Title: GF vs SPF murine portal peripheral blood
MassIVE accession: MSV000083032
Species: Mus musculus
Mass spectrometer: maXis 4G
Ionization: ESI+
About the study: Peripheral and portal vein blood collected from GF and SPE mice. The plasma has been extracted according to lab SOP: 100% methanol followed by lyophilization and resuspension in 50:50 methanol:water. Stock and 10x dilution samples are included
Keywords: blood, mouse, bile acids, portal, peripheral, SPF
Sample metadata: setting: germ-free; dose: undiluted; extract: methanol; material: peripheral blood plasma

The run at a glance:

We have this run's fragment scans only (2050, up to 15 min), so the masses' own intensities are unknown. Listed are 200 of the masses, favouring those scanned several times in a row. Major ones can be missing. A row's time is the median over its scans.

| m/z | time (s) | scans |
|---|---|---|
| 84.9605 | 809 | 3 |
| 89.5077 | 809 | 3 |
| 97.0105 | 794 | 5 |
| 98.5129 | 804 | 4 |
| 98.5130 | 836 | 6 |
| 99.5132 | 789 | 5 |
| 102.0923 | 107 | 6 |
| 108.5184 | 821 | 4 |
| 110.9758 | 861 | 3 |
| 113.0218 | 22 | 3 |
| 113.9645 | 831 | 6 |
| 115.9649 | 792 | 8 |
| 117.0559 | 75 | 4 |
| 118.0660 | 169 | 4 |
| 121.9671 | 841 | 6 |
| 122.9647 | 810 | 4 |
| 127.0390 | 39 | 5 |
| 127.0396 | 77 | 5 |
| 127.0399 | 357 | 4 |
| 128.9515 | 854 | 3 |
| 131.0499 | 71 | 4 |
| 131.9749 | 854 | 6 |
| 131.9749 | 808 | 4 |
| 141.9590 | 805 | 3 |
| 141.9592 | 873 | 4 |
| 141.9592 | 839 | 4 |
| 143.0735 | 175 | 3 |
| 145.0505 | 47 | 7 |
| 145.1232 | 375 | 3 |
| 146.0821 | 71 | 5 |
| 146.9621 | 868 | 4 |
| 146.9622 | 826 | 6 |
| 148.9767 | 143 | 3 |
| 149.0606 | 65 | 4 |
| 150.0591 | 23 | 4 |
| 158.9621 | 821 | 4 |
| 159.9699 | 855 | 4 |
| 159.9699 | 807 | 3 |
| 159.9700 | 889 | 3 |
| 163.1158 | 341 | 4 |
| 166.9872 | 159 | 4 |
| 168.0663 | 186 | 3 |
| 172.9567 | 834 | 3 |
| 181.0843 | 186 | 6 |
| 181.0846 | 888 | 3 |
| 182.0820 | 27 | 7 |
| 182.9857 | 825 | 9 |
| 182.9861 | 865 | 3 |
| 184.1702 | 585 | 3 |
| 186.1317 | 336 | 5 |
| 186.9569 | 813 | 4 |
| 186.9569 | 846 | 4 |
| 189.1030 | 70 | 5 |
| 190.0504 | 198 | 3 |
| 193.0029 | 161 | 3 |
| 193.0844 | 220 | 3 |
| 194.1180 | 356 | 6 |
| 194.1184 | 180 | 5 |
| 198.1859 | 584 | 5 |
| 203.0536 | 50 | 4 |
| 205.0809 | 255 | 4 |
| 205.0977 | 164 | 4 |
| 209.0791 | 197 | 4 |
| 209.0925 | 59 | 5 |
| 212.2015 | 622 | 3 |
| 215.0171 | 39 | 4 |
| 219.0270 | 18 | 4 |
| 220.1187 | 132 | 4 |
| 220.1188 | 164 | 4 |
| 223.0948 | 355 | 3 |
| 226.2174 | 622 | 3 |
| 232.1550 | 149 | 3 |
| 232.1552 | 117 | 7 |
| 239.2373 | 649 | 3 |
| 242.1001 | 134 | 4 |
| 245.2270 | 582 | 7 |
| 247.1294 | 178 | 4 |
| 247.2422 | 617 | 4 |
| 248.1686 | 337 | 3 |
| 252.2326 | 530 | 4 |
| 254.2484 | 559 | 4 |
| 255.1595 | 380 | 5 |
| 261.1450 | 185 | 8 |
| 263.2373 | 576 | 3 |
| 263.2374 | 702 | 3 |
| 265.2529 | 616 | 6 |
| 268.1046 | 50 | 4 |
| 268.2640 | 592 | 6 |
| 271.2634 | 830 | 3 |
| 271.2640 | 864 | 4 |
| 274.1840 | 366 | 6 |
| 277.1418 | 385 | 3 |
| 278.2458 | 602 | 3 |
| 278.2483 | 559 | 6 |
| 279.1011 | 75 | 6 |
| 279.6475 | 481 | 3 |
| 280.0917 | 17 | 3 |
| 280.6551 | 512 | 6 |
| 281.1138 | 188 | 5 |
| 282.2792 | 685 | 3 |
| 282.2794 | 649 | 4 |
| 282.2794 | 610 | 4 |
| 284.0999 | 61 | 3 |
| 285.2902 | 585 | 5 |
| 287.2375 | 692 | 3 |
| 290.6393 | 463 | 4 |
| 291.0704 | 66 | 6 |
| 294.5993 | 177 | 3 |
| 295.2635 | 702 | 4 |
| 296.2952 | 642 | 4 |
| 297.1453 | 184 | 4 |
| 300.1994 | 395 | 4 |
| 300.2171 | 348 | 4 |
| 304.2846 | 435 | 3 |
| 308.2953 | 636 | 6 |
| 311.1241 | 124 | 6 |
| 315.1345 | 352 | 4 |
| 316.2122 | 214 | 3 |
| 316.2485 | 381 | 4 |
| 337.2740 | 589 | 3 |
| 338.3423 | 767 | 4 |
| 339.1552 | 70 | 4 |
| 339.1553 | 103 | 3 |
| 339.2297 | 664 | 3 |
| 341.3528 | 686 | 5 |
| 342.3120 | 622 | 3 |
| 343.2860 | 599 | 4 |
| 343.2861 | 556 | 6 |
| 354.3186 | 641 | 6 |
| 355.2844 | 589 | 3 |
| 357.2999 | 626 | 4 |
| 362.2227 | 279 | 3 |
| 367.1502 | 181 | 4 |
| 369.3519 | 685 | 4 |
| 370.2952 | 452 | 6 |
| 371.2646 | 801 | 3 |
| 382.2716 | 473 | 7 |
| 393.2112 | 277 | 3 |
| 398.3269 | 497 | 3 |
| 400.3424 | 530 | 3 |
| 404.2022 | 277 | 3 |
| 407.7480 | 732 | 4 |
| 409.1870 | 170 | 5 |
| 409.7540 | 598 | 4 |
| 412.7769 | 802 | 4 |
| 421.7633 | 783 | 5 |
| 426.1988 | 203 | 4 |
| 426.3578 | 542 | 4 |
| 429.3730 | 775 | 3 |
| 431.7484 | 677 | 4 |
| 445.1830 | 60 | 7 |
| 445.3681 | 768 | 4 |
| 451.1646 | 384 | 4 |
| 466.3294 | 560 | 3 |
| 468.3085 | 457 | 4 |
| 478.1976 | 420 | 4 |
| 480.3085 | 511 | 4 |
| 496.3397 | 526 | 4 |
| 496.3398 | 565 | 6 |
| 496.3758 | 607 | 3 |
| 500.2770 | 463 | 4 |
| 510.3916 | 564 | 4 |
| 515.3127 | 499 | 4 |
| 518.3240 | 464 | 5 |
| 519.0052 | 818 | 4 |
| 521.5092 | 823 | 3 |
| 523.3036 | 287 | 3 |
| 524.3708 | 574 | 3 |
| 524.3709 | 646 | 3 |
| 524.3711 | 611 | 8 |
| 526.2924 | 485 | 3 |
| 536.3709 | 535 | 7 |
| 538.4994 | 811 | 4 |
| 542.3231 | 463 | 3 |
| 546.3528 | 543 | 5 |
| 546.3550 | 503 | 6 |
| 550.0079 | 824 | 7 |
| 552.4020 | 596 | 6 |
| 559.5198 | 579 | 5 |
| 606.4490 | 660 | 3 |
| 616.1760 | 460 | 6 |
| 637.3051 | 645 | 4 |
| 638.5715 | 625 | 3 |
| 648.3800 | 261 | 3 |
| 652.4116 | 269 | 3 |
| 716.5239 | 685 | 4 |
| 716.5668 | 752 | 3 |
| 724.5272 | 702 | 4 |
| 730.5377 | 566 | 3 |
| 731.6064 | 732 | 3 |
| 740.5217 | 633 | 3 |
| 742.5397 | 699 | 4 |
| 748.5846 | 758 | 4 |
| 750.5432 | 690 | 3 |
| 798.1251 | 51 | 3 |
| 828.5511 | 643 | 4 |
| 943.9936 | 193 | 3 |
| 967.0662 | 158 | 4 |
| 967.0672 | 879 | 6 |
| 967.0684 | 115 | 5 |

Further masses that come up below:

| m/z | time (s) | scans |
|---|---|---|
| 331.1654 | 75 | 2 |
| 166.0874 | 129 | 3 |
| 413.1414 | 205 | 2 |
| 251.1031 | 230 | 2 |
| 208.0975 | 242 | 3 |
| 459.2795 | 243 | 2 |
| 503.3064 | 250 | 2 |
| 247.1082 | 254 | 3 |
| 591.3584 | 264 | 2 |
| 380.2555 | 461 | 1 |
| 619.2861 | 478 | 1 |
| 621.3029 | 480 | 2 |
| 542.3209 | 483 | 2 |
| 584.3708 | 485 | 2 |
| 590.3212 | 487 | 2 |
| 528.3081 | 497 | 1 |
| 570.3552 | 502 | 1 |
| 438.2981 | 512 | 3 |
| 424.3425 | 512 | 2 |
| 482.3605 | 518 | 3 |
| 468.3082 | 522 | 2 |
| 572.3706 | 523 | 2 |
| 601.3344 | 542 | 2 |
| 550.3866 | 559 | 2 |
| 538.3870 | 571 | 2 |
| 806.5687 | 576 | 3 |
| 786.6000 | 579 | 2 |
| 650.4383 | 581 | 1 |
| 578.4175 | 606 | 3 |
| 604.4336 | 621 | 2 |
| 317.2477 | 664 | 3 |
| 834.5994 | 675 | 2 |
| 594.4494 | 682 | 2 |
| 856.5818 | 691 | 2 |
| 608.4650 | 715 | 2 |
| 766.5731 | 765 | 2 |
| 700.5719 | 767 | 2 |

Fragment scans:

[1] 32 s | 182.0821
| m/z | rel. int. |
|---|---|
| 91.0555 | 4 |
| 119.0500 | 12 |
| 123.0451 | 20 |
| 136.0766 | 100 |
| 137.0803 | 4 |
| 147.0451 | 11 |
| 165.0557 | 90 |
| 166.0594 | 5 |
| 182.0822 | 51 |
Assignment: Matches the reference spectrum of Tyrosine. Formula C9H11NO3, ion [M+H]+, structure NC(Cc1ccc(O)cc1)C(=O)O.
Peaks: m/z 91.0555 C7H7+ (C2H5NO3 lost) | m/z 119.0500 C8H7O+ (CH5NO2 lost) | m/z 123.0451 C7H7O2+ (C2H5NO lost) | m/z 136.0766 C8H10NO+ (CH2O2 lost) | m/z 147.0451 C9H7O2+ (H2O + NH3 lost) | m/z 165.0557 C9H9O3+ (NH3 lost) | m/z 182.0822 C9H12NO3+ precursor

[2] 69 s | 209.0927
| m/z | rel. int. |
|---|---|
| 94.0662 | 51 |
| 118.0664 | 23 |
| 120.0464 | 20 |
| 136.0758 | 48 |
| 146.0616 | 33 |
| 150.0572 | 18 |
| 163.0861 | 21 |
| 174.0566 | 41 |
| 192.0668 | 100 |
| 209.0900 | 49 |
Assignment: C10H12N2O3, seen as [M+H]+; assigned to Kynurenine, Nc1ccccc1C(=O)CC(N)C(=O)O. Confidence 0.93. Likely class: Organooxygen compounds.
Peaks: m/z 94.0662 C6H8N+ from *c1ccccc1N | m/z 118.0664 C8H8N+ (C2H5NO3 lost) | m/z 136.0758 C8H10NO+ from *CC(=O)c1ccccc1N | m/z 146.0616 C9H8NO+ (CH5NO2 lost) | m/z 174.0566 C10H8NO2+ (H2O + NH3 lost) | m/z 192.0668 C10H10NO3+ (NH3 lost)
Structure candidates for C10H12N2O3 [M+H]+, most likely first: Kynurenine, Nc1ccccc1C(=O)CC(N)C(=O)O: 93% | something else: 7%

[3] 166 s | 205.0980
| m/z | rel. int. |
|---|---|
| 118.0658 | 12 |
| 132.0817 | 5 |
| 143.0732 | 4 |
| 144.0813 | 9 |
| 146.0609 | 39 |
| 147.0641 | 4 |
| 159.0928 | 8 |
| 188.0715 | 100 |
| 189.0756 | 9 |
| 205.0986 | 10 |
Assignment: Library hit: Tryptophan; C11H12N2O2; [M+H]+; NC(Cc1c[nH]c2ccccc12)C(=O)O. Could also be O=C(O)CNCc1c[nH]c2ccccc12.
Peaks: m/z 118.0658 C8H8N+ (C3H5NO2 lost) | m/z 132.0817 C9H10N+ (C2H3NO2 lost) | m/z 144.0813 C10H10N+ (CH3NO2 lost) | m/z 146.0609 C9H8NO+ (C2H5NO lost) | m/z 159.0928 C10H11N2+ (CH2O2 lost) | m/z 188.0715 C11H10NO2+ (NH3 lost) | m/z 205.0986 C11H13N2O2+ precursor

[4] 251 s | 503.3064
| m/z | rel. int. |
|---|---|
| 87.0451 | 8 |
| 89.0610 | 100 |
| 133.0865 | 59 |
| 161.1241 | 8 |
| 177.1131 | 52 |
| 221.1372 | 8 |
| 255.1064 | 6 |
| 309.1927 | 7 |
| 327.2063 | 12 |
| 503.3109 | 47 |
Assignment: Likely undecaethylene glycol, OCCOCCOCCOCCOCCOCCOCCOCCOCCOCCOCCO (C22H46O12, [M+H]+). This scan alone may not settle the call. Confidence 0.78.
Peaks: m/z 87.0451 C4H7O2+ | m/z 89.0610 C4H9O2+ from *CCOCCO | m/z 133.0865 C6H13O3+ from *CCOCCOCCO | m/z 177.1131 C8H17O4+ from *CCOCCOCCOCCO | m/z 309.1927 C14H29O7+ from *CCOCCOCCOCCOCCOCCOCCO | m/z 503.3109 C22H47O12+ precursor
Structure candidates for C22H46O12 [M+H]+, most likely first: undecaethylene glycol, OCCOCCOCCOCCOCCOCCOCCOCCOCCOCCOCCO: 78% | something else: 22%

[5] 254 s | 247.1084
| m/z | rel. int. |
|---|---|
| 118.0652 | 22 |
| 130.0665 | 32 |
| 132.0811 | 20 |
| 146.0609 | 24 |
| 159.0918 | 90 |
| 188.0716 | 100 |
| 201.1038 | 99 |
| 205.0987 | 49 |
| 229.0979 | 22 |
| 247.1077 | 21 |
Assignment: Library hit: N-Acetyltryptophan; C13H14N2O3; [M+H]+; CC(O)=NC(Cc1c[nH]c2ccccc12)C(=O)O.
Peaks: m/z 118.0652 C8H8N+ from *c1c[nH]c2ccccc12 | m/z 130.0665 C9H8N+ indolylmethyl (quinolinium) | m/z 132.0811 C9H10N+ from *Cc1c[nH]c2ccccc12 | m/z 146.0609 C9H8NO+ (C4H7NO2 lost) | m/z 159.0918 C10H11N2+ tryptophan immonium | m/z 188.0716 C11H10NO2+ from *C(Cc1c[nH]c2ccccc12)C(=O)O | m/z 201.1038 C12H13N2O+ (CH2O2 lost) | m/z 205.0987 C11H13N2O2+ (C2H2O lost) | m/z 229.0979 C13H13N2O2+ (H2O lost) | m/z 247.1077 C13H15N2O3+ precursor

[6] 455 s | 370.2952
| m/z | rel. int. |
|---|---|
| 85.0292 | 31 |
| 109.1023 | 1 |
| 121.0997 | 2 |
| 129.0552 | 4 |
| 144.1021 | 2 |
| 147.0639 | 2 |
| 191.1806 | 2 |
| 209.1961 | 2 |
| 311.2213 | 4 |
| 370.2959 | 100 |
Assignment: acylcarnitine; CAR 14:1; C21H39NO4; [M+H]+.
Peaks: m/z 85.0292 C4H5O2+ | m/z 109.1023 C8H13+ | m/z 129.0552 C6H9O3+ | m/z 144.1021 C7H14NO2+ | m/z 191.1806 C14H23+ (C7H17NO4 lost) | m/z 370.2959 C21H40NO4+ precursor

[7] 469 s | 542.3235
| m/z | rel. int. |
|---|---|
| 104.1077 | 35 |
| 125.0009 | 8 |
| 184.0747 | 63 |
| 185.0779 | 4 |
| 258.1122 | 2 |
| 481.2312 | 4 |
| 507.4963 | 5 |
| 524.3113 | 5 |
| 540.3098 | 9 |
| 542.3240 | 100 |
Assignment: Lipid: LPC 20:5 (C28H48NO7P, [M+H]+).
Peaks: m/z 104.1077 C5H14NO+ | m/z 125.0009 C2H6O4P+ | m/z 184.0747 C5H15NO4P+ | m/z 542.3240 C28H49NO7P+ precursor

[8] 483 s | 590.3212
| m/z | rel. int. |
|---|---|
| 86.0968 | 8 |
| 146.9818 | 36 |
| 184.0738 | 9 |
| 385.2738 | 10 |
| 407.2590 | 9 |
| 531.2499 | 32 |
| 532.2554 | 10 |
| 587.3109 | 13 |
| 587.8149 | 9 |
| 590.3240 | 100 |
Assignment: A weak lead: LPC 22:6, C30H50NO7P, [M+Na]+. Confidence 0.63.
Peaks: m/z 86.0968 C5H12N+ | m/z 146.9818 C2H5NaO4P+ | m/z 531.2499 C27H41NaO7P+ (C3H9N lost) | m/z 590.3240 C30H50NNaO7P+ precursor

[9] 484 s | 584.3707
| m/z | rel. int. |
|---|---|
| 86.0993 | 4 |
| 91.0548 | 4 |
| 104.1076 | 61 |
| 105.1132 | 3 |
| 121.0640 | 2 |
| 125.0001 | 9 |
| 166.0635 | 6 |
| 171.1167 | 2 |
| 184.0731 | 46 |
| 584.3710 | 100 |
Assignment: [M+H]+ of LPC 23:5, C31H54NO7P (rule-based lipid annotation). Double-bond position and branching are not determined.
Peaks: m/z 91.0548 C7H7+ | m/z 104.1076 C5H14NO+ | m/z 125.0001 C2H6O4P+ | m/z 166.0635 C5H13NO3P+ | m/z 584.3710 C31H55NO7P+ precursor

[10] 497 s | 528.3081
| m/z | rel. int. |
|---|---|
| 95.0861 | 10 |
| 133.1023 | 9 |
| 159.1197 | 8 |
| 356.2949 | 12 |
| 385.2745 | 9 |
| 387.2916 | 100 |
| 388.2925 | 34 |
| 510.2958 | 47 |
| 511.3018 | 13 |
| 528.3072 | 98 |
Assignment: Level 3: LPE 22:5 | C27H46NO7P | [M+H]+.
Peaks: m/z 95.0861 C7H11+ | m/z 133.1023 C10H13+ | m/z 387.2916 C25H39O3+ (C2H8NO4P lost) | m/z 528.3072 C27H47NO7P+ precursor

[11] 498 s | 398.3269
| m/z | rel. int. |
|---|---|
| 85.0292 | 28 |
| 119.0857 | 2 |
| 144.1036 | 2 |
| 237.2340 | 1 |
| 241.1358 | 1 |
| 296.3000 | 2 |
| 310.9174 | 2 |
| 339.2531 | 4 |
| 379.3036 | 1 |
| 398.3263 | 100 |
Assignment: Fragments are those of a acylcarnitine. Mass fits CAR 16:1, C23H43NO4, as [M+H]+.
Peaks: m/z 85.0292 C4H5O2+ | m/z 119.0857 C9H11+ | m/z 144.1036 C7H14NO2+ | m/z 398.3263 C23H44NO4+ precursor

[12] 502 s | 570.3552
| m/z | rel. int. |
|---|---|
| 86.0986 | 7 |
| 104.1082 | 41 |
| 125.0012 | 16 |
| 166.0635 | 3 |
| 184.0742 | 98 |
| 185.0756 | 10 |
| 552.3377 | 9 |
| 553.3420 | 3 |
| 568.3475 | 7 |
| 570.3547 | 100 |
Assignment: LPC 22:5, C30H52NO7P, [M+H]+; lysophosphatidylcholine by its class-specific fragments.
Peaks: m/z 104.1082 C5H14NO+ | m/z 125.0012 C2H6O4P+ | m/z 184.0742 C5H15NO4P+ | m/z 570.3547 C30H53NO7P+ precursor

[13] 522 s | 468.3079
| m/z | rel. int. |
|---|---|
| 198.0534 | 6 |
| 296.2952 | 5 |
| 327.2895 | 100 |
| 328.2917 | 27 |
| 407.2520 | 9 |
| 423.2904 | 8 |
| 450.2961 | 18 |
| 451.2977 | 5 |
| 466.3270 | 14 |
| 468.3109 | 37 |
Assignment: [M+H]+ of LPE 17:0, C22H46NO7P (rule-based lipid annotation).
Peaks: m/z 198.0534 C5H13NO5P+ | m/z 296.2952 C19H38NO+ (C3H9O6P lost) | m/z 423.2904 C21H44O6P+ (CH3NO lost) | m/z 468.3109 C22H47NO7P+ precursor

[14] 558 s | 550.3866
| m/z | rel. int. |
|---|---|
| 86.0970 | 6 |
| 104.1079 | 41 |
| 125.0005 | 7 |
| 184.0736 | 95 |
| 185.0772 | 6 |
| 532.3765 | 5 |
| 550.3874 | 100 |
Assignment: Fragments are those of a lysophosphatidylcholine. Mass fits LPC 20:1, C28H56NO7P, as [M+H]+.
Peaks: m/z 86.0970 C5H12N+ | m/z 104.1079 C5H14NO+ | m/z 125.0005 C2H6O4P+ | m/z 184.0736 C5H15NO4P+ | m/z 550.3874 C28H57NO7P+ precursor

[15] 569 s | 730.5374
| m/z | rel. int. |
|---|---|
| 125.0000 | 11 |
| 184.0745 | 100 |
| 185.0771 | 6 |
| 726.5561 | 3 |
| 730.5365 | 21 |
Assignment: Fragments are those of a phosphatidylcholine. Mass fits PC 32:2, C40H76NO8P, as [M+H]+.
Peaks: m/z 125.0000 C2H6O4P+ | m/z 184.0745 C5H15NO4P+ | m/z 730.5365 C40H77NO8P+ precursor

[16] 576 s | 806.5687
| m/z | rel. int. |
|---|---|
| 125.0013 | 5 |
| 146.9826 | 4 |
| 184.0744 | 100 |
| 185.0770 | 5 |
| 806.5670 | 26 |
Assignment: [M+H]+ of PC 38:6, C46H80NO8P. Confidence 0.95.
Peaks: m/z 125.0013 C2H6O4P+ | m/z 184.0744 C5H15NO4P+ | m/z 806.5670 C46H81NO8P+ precursor

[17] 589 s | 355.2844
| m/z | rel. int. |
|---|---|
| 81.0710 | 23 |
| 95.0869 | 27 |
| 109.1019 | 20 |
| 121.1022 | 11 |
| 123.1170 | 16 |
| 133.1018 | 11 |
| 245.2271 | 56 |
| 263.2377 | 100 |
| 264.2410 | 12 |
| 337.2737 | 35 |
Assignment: Lipid MG 18:2 (C21H38O4, [M+H]+), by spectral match.
Peaks: m/z 81.0710 C6H9+ | m/z 95.0869 C7H11+ | m/z 109.1019 C8H13+ | m/z 121.1022 C9H13+ | m/z 123.1170 C9H15+ | m/z 133.1018 C10H13+ | m/z 245.2271 C18H29+ | m/z 263.2377 C18H31O+ (C3H8O3 lost)

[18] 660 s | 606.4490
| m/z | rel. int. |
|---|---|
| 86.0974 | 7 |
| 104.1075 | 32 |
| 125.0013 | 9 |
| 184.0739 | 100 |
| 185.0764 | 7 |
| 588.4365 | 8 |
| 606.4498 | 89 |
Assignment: [M+H]+ of LPC 24:1, C32H64NO7P (rule-based lipid annotation).
Peaks: m/z 86.0974 C5H12N+ | m/z 104.1075 C5H14NO+ | m/z 125.0013 C2H6O4P+ | m/z 184.0739 C5H15NO4P+ | m/z 606.4498 C32H65NO7P+ precursor

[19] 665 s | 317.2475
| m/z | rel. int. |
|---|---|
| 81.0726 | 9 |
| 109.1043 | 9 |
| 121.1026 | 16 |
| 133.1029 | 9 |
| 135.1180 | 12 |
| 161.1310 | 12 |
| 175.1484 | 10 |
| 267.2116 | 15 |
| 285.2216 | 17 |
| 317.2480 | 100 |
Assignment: A weak lead: FA 20:5 methyl ester, C21H32O2, [M+H]+.

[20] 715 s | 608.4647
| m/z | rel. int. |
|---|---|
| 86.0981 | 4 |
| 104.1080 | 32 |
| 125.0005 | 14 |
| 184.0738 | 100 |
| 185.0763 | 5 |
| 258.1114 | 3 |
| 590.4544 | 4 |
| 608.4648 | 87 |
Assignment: Fragments are those of a lysophosphatidylcholine. Mass fits LPC 24:0, C32H66NO7P, as [M+H]+.
Peaks: m/z 104.1080 C5H14NO+ | m/z 125.0005 C2H6O4P+ | m/z 184.0738 C5H15NO4P+ | m/z 608.4648 C32H67NO7P+ precursor

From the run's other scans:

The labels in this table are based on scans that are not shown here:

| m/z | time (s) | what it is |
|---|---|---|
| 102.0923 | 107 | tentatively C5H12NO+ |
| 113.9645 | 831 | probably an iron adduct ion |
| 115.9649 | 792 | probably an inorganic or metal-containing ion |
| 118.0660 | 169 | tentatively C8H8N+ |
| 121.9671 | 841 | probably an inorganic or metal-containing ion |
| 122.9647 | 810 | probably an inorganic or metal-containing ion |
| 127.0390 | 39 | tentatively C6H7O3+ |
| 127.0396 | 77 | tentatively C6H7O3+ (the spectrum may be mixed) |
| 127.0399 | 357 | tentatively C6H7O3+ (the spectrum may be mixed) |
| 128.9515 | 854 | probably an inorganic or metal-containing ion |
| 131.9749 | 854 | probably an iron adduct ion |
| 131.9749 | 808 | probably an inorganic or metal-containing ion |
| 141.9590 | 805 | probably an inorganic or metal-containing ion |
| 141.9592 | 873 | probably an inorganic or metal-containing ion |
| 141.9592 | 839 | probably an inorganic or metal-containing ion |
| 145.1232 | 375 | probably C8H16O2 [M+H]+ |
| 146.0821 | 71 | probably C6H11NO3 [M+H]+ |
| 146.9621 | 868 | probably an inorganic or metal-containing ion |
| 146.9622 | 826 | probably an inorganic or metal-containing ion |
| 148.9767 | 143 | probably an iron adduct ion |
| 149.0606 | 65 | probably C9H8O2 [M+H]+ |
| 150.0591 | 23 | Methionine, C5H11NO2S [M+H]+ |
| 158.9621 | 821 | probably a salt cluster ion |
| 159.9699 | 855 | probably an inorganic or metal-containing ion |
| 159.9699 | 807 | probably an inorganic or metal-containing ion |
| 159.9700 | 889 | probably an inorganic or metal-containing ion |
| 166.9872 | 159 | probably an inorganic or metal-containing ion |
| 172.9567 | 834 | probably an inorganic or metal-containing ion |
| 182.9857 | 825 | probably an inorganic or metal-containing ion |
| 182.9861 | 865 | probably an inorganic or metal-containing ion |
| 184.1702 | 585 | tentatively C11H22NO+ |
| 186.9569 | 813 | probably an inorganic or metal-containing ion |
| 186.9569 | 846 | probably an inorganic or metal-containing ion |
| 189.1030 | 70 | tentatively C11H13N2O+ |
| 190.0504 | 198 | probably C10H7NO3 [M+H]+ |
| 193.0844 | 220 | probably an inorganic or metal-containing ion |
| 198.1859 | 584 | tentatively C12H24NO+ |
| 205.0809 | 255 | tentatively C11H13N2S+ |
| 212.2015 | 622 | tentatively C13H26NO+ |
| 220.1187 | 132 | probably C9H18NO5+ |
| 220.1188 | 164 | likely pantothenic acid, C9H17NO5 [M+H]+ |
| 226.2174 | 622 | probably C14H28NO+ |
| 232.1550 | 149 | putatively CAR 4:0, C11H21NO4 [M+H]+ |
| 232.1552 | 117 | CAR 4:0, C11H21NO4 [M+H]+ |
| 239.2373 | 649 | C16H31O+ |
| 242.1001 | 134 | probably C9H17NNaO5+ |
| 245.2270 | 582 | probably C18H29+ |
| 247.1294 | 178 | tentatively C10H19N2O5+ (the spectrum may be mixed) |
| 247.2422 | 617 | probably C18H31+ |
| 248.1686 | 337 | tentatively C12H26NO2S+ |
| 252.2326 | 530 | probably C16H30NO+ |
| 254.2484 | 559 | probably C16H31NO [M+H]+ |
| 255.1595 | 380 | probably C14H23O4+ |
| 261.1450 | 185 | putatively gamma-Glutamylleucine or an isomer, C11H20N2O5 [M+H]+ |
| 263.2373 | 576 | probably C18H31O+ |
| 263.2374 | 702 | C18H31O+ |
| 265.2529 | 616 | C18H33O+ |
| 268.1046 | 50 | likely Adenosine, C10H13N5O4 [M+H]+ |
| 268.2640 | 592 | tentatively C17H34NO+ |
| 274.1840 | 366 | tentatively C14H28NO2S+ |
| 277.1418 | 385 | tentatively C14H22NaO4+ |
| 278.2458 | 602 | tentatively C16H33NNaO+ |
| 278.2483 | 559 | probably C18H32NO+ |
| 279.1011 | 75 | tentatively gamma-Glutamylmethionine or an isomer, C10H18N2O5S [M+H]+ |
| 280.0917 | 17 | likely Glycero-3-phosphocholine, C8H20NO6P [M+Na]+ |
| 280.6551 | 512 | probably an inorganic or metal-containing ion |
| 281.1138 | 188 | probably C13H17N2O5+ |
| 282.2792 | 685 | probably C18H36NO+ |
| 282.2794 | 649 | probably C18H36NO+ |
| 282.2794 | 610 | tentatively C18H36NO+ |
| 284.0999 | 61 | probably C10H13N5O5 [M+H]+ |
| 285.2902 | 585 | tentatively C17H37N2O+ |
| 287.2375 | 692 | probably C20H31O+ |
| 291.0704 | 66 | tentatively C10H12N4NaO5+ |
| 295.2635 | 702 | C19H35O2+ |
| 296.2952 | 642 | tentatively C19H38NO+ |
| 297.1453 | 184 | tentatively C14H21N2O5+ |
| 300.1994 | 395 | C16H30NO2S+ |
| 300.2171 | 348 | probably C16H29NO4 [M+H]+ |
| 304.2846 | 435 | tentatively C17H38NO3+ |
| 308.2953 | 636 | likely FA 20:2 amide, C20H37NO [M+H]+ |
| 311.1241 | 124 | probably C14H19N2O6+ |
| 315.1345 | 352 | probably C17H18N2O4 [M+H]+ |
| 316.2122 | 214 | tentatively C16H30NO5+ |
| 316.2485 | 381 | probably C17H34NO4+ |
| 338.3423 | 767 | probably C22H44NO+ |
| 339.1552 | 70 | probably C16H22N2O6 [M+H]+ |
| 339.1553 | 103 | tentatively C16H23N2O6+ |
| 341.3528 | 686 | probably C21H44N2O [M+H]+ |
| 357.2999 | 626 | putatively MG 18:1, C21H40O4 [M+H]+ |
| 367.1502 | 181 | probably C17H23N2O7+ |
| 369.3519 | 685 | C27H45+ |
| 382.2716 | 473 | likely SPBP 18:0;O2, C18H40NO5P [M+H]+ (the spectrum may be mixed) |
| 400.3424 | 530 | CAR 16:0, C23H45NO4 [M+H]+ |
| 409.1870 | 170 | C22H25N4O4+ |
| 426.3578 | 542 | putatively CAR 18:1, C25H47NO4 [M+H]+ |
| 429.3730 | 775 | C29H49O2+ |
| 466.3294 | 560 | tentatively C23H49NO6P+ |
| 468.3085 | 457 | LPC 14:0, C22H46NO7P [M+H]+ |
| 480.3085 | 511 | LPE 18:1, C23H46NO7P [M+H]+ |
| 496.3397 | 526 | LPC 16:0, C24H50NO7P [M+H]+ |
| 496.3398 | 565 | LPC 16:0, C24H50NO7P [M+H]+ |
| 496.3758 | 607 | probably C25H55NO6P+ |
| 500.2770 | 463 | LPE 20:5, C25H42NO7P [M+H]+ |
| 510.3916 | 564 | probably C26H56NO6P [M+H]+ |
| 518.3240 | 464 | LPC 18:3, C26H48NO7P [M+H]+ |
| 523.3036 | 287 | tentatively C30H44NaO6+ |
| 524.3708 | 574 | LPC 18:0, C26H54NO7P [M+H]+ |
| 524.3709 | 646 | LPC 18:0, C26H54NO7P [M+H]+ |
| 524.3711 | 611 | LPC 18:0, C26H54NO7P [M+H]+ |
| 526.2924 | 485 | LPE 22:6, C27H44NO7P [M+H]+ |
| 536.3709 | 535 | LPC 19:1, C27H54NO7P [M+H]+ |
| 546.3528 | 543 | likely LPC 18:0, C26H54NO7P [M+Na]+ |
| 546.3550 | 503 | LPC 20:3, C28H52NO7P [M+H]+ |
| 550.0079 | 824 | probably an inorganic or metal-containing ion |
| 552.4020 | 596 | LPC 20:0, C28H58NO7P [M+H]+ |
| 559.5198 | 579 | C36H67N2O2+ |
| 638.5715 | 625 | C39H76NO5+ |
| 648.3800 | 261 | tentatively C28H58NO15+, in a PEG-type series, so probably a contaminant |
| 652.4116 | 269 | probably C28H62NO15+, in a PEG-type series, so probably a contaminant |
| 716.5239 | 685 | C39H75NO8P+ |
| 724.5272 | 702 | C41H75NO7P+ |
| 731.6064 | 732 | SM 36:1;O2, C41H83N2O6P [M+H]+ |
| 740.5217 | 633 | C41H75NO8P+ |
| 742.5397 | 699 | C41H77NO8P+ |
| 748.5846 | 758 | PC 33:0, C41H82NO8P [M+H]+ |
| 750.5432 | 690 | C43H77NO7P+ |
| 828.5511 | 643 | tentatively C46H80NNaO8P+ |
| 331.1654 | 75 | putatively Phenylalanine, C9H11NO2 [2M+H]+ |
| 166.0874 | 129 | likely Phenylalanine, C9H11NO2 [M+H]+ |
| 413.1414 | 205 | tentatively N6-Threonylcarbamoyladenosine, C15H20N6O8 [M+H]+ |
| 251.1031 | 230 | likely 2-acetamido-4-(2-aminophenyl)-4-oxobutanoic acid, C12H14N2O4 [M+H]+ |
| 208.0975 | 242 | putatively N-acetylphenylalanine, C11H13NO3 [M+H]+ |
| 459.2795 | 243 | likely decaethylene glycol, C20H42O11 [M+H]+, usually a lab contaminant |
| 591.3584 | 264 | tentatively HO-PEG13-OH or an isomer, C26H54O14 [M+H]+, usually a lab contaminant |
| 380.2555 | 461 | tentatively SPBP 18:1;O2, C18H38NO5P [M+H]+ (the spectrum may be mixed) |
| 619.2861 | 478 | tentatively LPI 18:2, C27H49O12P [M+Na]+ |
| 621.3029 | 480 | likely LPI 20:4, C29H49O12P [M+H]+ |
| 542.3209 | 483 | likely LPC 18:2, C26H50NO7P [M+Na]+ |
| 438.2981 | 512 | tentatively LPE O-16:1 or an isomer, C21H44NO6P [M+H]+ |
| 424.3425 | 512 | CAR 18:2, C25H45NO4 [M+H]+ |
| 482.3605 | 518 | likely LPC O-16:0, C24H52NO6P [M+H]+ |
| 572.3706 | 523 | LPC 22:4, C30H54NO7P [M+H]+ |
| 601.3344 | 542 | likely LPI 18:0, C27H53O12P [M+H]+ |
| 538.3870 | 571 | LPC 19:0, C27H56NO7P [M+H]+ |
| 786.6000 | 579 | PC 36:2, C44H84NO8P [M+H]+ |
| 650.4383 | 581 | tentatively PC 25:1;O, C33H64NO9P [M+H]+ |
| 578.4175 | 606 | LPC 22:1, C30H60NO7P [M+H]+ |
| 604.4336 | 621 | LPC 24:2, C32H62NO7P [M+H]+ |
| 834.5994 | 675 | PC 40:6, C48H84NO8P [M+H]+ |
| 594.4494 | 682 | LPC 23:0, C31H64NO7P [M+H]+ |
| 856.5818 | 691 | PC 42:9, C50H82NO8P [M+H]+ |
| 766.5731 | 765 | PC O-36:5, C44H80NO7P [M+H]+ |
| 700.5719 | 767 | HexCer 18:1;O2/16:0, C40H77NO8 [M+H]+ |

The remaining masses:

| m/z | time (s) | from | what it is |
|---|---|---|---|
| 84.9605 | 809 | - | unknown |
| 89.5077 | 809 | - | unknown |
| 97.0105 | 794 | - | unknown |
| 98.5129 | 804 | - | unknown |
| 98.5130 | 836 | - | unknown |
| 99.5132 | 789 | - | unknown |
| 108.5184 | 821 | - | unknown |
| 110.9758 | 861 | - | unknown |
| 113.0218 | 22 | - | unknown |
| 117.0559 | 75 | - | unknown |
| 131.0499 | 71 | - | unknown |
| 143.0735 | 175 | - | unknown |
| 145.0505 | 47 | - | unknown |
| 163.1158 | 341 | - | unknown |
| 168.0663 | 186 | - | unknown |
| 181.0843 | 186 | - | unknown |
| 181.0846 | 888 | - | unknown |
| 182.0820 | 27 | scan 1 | putatively Tyrosine, C9H11NO3 [M+H]+ |
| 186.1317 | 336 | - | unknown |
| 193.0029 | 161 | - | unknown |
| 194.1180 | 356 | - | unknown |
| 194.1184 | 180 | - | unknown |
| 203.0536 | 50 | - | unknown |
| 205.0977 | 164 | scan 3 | putatively Tryptophan or an isomer, C11H12N2O2 [M+H]+ |
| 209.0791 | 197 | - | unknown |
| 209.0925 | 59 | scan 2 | Kynurenine, C10H12N2O3 [M+H]+ |
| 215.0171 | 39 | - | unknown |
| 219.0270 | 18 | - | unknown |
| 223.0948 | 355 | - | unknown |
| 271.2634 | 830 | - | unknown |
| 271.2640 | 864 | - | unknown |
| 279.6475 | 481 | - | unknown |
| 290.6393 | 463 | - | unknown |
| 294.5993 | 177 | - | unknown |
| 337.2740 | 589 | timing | probably [M+H-H2O]+ of the molecule that gives 355.2844 (putatively MG 18:2) |
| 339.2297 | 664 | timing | probably [M+Na]+ of the molecule that gives 317.2477 (tentatively FA 20:5 methyl ester) |
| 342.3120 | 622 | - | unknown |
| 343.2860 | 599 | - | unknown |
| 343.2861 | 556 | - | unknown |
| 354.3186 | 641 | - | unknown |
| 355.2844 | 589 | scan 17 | putatively MG 18:2, C21H38O4 [M+H]+ |
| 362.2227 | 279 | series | probably an ethoxylated polymer, in a series with steps of C2H4O |
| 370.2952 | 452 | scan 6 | CAR 14:1, C21H39NO4 [M+H]+ |
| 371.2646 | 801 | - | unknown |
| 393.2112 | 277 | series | probably an ethoxylated polymer, in a series with steps of C2H4O |
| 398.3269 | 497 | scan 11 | CAR 16:1, C23H43NO4 [M+H]+ |
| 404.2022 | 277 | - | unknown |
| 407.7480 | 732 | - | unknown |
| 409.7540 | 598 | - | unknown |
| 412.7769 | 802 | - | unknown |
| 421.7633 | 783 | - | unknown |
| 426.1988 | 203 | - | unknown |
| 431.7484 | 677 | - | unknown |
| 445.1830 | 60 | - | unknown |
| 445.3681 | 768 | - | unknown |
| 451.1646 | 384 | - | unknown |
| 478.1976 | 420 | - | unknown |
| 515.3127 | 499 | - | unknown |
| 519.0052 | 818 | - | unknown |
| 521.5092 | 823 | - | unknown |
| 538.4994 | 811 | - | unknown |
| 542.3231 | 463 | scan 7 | LPC 20:5, C28H48NO7P [M+H]+ |
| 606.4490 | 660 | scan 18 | LPC 24:1, C32H64NO7P [M+H]+ |
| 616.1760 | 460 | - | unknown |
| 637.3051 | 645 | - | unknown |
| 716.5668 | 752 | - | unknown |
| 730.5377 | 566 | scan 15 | PC 32:2, C40H76NO8P [M+H]+ |
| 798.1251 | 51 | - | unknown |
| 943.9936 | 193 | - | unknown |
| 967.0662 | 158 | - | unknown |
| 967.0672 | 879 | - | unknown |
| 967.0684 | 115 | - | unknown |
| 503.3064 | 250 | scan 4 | likely undecaethylene glycol, C22H46O12 [M+H]+, usually a lab contaminant |
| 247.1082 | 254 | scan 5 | putatively N-Acetyltryptophan, C13H14N2O3 [M+H]+ |
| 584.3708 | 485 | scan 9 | LPC 23:5, C31H54NO7P [M+H]+ |
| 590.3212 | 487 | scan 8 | tentatively LPC 22:6, C30H50NO7P [M+Na]+ |
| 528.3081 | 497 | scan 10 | LPE 22:5, C27H46NO7P [M+H]+ |
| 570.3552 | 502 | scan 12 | LPC 22:5, C30H52NO7P [M+H]+ |
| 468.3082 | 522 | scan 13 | LPE 17:0, C22H46NO7P [M+H]+ |
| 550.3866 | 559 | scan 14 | LPC 20:1, C28H56NO7P [M+H]+ |
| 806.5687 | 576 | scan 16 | PC 38:6, C46H80NO8P [M+H]+ |
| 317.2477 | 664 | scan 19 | tentatively FA 20:5 methyl ester, C21H32O2 [M+H]+ |
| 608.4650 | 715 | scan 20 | LPC 24:0, C32H66NO7P [M+H]+ |

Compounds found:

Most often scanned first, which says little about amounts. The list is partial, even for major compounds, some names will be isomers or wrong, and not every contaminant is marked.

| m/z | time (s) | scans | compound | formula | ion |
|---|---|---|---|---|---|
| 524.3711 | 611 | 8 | LPC 18:0 | C26H54NO7P | [M+H]+ |
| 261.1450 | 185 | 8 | putatively gamma-Glutamylleucine or an isomer | C11H20N2O5 | [M+H]+ |
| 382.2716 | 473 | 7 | likely SPBP 18:0;O2 (the spectrum may be mixed) | C18H40NO5P | [M+H]+ |
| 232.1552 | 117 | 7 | CAR 4:0 | C11H21NO4 | [M+H]+ |
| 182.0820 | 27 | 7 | putatively Tyrosine | C9H11NO3 | [M+H]+ |
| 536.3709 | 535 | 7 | LPC 19:1 | C27H54NO7P | [M+H]+ |
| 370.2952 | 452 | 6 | CAR 14:1 | C21H39NO4 | [M+H]+ |
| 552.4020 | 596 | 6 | LPC 20:0 | C28H58NO7P | [M+H]+ |
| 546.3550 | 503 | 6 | LPC 20:3 | C28H52NO7P | [M+H]+ |
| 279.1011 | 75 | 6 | tentatively gamma-Glutamylmethionine or an isomer | C10H18N2O5S | [M+H]+ |
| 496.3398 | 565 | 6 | LPC 16:0 | C24H50NO7P | [M+H]+ |
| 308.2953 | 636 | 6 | likely FA 20:2 amide | C20H37NO | [M+H]+ |
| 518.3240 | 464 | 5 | LPC 18:3 | C26H48NO7P | [M+H]+ |
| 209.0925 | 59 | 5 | Kynurenine | C10H12N2O3 | [M+H]+ |
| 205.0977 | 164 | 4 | putatively Tryptophan or an isomer | C11H12N2O2 | [M+H]+ |
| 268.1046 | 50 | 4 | likely Adenosine | C10H13N5O4 | [M+H]+ |
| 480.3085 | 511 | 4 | LPE 18:1 | C23H46NO7P | [M+H]+ |
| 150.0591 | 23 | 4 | Methionine | C5H11NO2S | [M+H]+ |
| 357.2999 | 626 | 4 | putatively MG 18:1 | C21H40O4 | [M+H]+ |
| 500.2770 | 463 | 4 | LPE 20:5 | C25H42NO7P | [M+H]+ |
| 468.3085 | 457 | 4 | LPC 14:0 | C22H46NO7P | [M+H]+ |
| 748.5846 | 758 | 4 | PC 33:0 | C41H82NO8P | [M+H]+ |
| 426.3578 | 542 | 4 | putatively CAR 18:1 | C25H47NO4 | [M+H]+ |
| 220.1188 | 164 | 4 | likely pantothenic acid | C9H17NO5 | [M+H]+ |
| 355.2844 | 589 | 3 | putatively MG 18:2 | C21H38O4 | [M+H]+ |
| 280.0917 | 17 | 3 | likely Glycero-3-phosphocholine | C8H20NO6P | [M+Na]+ |
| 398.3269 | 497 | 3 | CAR 16:1 | C23H43NO4 | [M+H]+ |
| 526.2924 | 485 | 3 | LPE 22:6 | C27H44NO7P | [M+H]+ |
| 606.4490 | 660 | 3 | LPC 24:1 | C32H64NO7P | [M+H]+ |
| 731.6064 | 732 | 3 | SM 36:1;O2 | C41H83N2O6P | [M+H]+ |
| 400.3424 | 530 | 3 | CAR 16:0 | C23H45NO4 | [M+H]+ |
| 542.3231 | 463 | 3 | LPC 20:5 | C28H48NO7P | [M+H]+ |
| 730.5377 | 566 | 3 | PC 32:2 | C40H76NO8P | [M+H]+ |
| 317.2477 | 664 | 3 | tentatively FA 20:5 methyl ester | C21H32O2 | [M+H]+ |
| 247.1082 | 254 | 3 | putatively N-Acetyltryptophan | C13H14N2O3 | [M+H]+ |
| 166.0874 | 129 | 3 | likely Phenylalanine | C9H11NO2 | [M+H]+ |
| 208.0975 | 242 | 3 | putatively N-acetylphenylalanine | C11H13NO3 | [M+H]+ |
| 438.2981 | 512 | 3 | tentatively LPE O-16:1 or an isomer | C21H44NO6P | [M+H]+ |
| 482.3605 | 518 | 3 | likely LPC O-16:0 | C24H52NO6P | [M+H]+ |
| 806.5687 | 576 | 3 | PC 38:6 | C46H80NO8P | [M+H]+ |
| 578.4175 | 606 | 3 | LPC 22:1 | C30H60NO7P | [M+H]+ |
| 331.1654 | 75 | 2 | putatively Phenylalanine | C9H11NO2 | [2M+H]+ |
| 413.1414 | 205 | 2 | tentatively N6-Threonylcarbamoyladenosine | C15H20N6O8 | [M+H]+ |
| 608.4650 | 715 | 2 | LPC 24:0 | C32H66NO7P | [M+H]+ |
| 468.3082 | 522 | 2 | LPE 17:0 | C22H46NO7P | [M+H]+ |
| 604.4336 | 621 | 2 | LPC 24:2 | C32H62NO7P | [M+H]+ |
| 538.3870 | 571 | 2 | LPC 19:0 | C27H56NO7P | [M+H]+ |
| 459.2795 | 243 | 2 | likely decaethylene glycol, usually a lab contaminant | C20H42O11 | [M+H]+ |
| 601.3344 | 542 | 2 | likely LPI 18:0 | C27H53O12P | [M+H]+ |
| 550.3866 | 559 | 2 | LPC 20:1 | C28H56NO7P | [M+H]+ |
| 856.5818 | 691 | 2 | PC 42:9 | C50H82NO8P | [M+H]+ |
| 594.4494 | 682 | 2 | LPC 23:0 | C31H64NO7P | [M+H]+ |
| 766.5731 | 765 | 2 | PC O-36:5 | C44H80NO7P | [M+H]+ |
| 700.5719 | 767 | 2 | HexCer 18:1;O2/16:0 | C40H77NO8 | [M+H]+ |
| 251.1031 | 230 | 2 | likely 2-acetamido-4-(2-aminophenyl)-4-oxobutanoic acid | C12H14N2O4 | [M+H]+ |
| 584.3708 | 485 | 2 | LPC 23:5 | C31H54NO7P | [M+H]+ |
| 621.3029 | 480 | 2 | likely LPI 20:4 | C29H49O12P | [M+H]+ |
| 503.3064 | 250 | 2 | likely undecaethylene glycol, usually a lab contaminant | C22H46O12 | [M+H]+ |
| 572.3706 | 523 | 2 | LPC 22:4 | C30H54NO7P | [M+H]+ |
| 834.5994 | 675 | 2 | PC 40:6 | C48H84NO8P | [M+H]+ |
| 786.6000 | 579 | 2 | PC 36:2 | C44H84NO8P | [M+H]+ |
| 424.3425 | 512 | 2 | CAR 18:2 | C25H45NO4 | [M+H]+ |
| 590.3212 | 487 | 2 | tentatively LPC 22:6 | C30H50NO7P | [M+Na]+ |
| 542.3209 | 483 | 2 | likely LPC 18:2 | C26H50NO7P | [M+Na]+ |
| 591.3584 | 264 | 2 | tentatively HO-PEG13-OH or an isomer, usually a lab contaminant | C26H54O14 | [M+H]+ |
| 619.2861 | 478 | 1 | tentatively LPI 18:2 | C27H49O12P | [M+Na]+ |
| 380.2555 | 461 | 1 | tentatively SPBP 18:1;O2 (the spectrum may be mixed) | C18H38NO5P | [M+H]+ |
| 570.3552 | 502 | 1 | LPC 22:5 | C30H52NO7P | [M+H]+ |
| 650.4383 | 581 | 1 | tentatively PC 25:1;O | C33H64NO9P | [M+H]+ |
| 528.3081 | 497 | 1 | LPE 22:5 | C27H46NO7P | [M+H]+ |